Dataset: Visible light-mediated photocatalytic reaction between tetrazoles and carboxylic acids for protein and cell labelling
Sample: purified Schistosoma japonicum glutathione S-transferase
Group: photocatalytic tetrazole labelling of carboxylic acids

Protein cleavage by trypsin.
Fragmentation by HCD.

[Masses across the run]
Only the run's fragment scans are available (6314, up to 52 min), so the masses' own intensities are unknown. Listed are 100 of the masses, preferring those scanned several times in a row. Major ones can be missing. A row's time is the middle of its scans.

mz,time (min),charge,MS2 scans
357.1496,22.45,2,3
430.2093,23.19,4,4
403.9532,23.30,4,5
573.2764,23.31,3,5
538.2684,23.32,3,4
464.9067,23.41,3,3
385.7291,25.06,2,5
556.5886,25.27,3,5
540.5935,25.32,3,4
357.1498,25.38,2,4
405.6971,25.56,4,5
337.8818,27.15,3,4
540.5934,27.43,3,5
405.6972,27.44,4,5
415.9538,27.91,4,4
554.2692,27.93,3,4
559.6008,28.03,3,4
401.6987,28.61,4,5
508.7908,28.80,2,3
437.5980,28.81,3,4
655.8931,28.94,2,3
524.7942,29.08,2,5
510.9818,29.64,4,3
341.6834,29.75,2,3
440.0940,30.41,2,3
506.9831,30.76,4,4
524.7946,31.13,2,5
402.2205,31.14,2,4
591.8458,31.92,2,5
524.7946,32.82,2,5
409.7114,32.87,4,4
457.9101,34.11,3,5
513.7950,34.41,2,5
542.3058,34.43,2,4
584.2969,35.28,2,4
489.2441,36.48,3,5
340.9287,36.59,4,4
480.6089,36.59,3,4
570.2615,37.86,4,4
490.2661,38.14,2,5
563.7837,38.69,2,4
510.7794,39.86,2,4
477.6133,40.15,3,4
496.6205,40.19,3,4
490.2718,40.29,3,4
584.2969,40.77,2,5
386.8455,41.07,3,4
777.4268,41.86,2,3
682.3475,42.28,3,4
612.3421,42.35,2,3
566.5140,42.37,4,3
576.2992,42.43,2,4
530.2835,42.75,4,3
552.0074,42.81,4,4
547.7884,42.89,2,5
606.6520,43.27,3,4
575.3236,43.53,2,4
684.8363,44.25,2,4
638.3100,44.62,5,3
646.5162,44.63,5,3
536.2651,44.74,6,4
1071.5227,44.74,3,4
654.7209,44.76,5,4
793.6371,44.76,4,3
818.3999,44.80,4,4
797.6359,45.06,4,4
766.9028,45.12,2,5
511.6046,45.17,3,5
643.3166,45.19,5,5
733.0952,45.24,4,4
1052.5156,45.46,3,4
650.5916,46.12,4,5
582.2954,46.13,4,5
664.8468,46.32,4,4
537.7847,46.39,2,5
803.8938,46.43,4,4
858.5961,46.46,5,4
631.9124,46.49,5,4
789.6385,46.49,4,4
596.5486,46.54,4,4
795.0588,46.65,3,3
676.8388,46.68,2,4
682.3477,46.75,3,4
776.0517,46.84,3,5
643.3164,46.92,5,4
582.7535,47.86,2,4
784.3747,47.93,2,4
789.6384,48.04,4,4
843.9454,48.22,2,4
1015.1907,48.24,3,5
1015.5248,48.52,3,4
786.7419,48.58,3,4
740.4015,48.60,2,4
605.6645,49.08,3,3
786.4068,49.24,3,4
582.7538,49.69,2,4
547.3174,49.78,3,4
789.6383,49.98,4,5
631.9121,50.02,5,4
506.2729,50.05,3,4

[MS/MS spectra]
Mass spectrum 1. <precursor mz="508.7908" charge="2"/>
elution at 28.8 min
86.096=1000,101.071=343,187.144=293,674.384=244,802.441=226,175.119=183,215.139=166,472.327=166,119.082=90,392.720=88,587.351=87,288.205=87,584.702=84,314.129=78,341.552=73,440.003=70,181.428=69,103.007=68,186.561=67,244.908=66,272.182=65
Best match: LTQSN[Deamidated]AILR
Probability: 80%
Competing matches: ITQSN[Deamidated]AILR [20%]
Protein: Glutathione S-transferase (GSTM3, G1T0R9, Oryctolagus cuniculus) (or a close relative)
Marked peaks (top candidate): immonium L/I (86.10); immonium Q (101.07); y1 (175.12); a2 (187.14); b2 (215.14); y2 (288.21); y7-18^2 (392.72); y4 (472.33); y5 (587.35); y6 (674.38); y7 (802.44)

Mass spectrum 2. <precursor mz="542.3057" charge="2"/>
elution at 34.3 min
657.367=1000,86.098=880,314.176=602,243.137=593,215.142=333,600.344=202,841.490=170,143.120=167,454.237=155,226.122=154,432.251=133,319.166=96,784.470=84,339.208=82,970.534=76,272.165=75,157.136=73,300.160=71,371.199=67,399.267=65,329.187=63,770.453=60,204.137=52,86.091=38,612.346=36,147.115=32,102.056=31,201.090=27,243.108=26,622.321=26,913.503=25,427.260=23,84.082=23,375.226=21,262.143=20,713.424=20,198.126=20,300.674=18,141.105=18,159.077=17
Best match: IEAIPQID[Carbamidomethyl]K
Probability: 50%
Competing matches: IEAIPQIDK[Carbamidomethyl] [25%]; something else [25%]
Protein: Glutathione S-transferase class-mu 26 kDa isozyme (P08515, Schistosoma japonicum), if the peptide is right
Marked peaks (top candidate): immonium K-17 (84.08); immonium L/I (86.10); immonium E (102.06); y1 (147.12); int. PQ-28 (198.13); int. EA (201.09); a2 (215.14); int. PQ (226.12); b2 (243.14); b3 (314.18); y2 (319.17); y5^2 (329.19); int. IPQ (339.21); a4 (399.27); b4 (427.26); y3 (432.25); y5 (657.37); y6 (770.45); y7 (841.49); y8 (970.53)

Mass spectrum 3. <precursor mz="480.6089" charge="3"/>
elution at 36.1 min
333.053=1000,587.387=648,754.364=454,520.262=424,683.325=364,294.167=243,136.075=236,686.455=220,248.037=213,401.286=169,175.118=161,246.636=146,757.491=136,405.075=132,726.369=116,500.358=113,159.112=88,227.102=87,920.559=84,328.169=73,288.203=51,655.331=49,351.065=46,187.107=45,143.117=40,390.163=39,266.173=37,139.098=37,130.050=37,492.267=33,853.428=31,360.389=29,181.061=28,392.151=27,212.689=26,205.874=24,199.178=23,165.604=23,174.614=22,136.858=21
Best match: RHPEYAVSVLLR
Probability: 99%
Protein: Albumin (ALB, P02769, Bos taurus)
Marked peaks: immonium Y (136.08); y1 (175.12); b3-18^2 (187.11); int. PE (227.10); a2 (266.17); y2 (288.20); b2 (294.17); int. PEY (390.16); y3 (401.29); a4 (492.27); y4 (500.36); b4 (520.26); y5 (587.39); a5 (655.33); b5 (683.33); y6 (686.46); a6 (726.37); b6 (754.36); y7 (757.49); b7 (853.43); y8 (920.56)

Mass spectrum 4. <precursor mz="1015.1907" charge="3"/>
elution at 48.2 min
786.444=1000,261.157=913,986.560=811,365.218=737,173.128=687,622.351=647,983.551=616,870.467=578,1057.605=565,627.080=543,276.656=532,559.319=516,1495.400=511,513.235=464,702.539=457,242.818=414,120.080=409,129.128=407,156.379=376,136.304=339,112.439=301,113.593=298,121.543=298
Best match: TVPPAVTGVTFLSGGQSEEEASINLNAINK
Probability: 60%
Competing matches: something else [40%]
Protein: Fructose-bisphosphate aldolase A (ALDOA, P00883, Oryctolagus cuniculus), if the peptide is right
Marked peaks: immonium F (120.08); a2 (173.13); y2 (261.16); int. VPPA (365.22); y5 (559.32); y7 (786.44); y9 (986.56); y10 (1057.61)

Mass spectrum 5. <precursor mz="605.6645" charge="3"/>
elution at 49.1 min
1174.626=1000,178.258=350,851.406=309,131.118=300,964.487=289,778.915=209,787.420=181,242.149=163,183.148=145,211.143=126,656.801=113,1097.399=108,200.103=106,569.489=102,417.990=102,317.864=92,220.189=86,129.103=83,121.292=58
Best match: LQQASLPLLSNTNC[Carbamidomethyl]KK
Probability: 90%
Protein: Chymotrypsinogen A (P00766, Bos taurus)
Marked peaks: y1-18 (129.10); int. LP-28 (183.15); int. QA (200.10); int. LP (211.14); b2 (242.15); y14-17^2 (778.92); y14^2 (787.42); y7 (851.41); y8 (964.49); y10 (1174.63)

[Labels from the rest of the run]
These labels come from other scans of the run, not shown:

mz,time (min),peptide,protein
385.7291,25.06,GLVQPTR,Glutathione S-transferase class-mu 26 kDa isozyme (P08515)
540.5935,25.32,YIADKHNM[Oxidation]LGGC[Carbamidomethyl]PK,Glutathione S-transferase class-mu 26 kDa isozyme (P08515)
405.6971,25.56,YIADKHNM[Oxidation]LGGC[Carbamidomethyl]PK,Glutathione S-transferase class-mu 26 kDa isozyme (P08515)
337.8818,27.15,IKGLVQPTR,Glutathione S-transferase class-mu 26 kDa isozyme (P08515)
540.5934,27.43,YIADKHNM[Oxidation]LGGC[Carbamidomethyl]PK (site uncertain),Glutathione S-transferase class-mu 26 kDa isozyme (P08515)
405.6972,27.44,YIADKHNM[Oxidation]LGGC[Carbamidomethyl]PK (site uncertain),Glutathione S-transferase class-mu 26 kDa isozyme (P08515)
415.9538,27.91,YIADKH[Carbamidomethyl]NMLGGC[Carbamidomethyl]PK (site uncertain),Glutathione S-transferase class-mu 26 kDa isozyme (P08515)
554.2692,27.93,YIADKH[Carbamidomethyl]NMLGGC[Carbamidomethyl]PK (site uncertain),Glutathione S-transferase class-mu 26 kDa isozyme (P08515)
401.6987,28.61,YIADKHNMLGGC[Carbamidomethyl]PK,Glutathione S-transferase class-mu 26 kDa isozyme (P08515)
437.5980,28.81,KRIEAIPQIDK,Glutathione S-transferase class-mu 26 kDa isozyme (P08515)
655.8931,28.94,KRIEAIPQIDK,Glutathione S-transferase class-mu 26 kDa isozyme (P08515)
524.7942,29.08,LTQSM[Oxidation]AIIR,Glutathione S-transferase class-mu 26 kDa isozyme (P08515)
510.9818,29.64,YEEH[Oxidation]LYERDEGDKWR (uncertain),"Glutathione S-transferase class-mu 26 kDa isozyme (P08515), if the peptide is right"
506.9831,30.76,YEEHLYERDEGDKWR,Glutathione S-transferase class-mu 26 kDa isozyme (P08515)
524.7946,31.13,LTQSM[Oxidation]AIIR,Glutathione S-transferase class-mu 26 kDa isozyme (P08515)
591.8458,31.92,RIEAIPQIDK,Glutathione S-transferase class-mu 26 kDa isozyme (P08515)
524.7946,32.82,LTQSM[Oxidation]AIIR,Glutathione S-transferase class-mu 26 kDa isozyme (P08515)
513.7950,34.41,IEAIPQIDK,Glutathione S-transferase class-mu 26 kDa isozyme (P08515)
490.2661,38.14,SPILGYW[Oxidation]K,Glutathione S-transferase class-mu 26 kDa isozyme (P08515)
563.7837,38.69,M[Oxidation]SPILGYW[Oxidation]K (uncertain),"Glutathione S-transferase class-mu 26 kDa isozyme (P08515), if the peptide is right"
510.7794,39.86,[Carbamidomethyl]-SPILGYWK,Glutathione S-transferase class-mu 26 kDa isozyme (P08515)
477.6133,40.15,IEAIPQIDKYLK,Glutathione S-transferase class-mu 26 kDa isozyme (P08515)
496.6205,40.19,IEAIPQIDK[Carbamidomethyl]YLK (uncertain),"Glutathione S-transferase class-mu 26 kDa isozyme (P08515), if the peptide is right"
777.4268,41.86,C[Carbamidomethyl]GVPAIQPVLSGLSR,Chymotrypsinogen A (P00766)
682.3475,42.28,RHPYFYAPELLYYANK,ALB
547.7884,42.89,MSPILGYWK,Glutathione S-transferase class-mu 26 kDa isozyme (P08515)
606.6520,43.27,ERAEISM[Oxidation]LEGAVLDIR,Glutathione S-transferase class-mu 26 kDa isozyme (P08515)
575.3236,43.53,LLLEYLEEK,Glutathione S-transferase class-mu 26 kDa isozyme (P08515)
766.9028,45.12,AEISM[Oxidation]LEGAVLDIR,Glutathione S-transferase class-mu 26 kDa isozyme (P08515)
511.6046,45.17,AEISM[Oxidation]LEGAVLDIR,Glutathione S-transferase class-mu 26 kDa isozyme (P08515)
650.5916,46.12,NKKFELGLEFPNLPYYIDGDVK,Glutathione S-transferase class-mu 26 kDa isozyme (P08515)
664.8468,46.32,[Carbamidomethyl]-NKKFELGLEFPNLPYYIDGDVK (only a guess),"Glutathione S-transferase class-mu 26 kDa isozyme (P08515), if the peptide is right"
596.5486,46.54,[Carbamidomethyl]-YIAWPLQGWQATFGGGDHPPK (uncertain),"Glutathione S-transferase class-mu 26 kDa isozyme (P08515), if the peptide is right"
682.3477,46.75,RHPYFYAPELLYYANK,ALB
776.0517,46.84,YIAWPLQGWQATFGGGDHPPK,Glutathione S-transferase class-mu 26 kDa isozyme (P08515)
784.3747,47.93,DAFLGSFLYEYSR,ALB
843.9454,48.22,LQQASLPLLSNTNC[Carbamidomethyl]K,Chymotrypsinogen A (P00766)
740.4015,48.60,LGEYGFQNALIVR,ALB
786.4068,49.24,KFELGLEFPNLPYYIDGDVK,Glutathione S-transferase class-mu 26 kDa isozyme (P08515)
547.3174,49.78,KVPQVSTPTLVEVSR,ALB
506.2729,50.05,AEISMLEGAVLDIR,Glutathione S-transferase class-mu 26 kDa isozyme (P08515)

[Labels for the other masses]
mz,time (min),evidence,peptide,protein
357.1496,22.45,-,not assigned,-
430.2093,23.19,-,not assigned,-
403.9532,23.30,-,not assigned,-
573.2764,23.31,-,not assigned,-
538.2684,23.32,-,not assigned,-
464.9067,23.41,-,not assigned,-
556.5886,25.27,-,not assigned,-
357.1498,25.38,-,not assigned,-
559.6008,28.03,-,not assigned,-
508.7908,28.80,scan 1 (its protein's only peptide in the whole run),LTQSN[Deamidated]AILR (I or L uncertain),GSTM3 (or a close relative) (rests on one peptide)
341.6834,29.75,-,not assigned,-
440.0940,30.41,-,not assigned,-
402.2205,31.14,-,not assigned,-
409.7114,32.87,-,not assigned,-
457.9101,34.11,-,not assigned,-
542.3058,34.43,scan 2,IEAIPQID[Carbamidomethyl]K (uncertain),"Glutathione S-transferase class-mu 26 kDa isozyme (P08515), if the peptide is right"
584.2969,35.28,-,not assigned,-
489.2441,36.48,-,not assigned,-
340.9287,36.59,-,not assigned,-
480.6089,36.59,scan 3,RHPEYAVSVLLR,ALB
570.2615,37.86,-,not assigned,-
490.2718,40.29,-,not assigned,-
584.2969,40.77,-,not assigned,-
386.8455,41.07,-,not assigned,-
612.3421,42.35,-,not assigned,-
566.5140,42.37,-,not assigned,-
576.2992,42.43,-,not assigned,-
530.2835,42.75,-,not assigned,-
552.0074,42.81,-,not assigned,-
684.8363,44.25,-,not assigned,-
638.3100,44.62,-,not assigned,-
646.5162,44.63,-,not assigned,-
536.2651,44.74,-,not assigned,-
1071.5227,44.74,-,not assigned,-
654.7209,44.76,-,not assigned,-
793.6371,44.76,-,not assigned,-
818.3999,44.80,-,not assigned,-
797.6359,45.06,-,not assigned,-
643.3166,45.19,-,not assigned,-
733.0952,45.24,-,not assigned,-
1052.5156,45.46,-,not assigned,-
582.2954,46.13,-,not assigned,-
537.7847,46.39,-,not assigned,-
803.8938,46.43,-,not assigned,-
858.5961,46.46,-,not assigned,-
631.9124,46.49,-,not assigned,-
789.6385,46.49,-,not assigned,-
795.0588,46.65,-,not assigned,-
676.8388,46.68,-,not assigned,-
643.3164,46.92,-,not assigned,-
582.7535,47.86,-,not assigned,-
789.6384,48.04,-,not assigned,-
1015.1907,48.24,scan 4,TVPPAVTGVTFLSGGQSEEEASINLNAINK (uncertain),"ALDOA, if the peptide is right"
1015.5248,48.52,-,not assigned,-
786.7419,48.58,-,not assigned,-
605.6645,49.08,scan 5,LQQASLPLLSNTNC[Carbamidomethyl]KK,Chymotrypsinogen A (P00766)
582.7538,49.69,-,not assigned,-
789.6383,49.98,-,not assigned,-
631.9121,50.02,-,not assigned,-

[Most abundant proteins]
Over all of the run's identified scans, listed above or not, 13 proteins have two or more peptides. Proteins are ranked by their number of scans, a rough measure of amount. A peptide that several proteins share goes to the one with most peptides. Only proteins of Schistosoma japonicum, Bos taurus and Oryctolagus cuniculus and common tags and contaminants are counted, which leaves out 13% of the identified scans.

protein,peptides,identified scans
"Glutathione S-transferase class-mu 26 kDa isozyme (P08515, Schistosoma japonicum)",60,350
"Albumin (ALB, P02769, Bos taurus)",28,90
"Chymotrypsinogen A (P00766, Bos taurus)",13,53
"Fructose-bisphosphate aldolase A (ALDOA, P00883, Oryctolagus cuniculus)",15,35
"Serine/threonine-protein kinase PAK 3 (PAK3, A0A3Q1LSY0, Bos taurus)",6,8
"Keratin, type II cytoskeletal 1 (KRT1, P04264, Homo sapiens), a common contaminant",6,6
"L-lactate dehydrogenase A chain (LDHA, P13491, Oryctolagus cuniculus)",5,6
"Trypsin (P00761, Sus scrofa), a common contaminant",4,6
"Keratin, type I cytoskeletal 10 (KRT10, P13645, Homo sapiens), a common contaminant",5,5
"Keratin, type I cytoskeletal 9 (KRT9, P35527, Homo sapiens), a common contaminant",4,4
"Dermcidin (DCD, P81605, Homo sapiens), a common contaminant",3,3
"Tropomyosin alpha-1 chain (TPM1, P58772, Oryctolagus cuniculus) (or a close relative)",2,2
"Streptavidin (P22629, Streptomyces avidinii), a common contaminant",2,2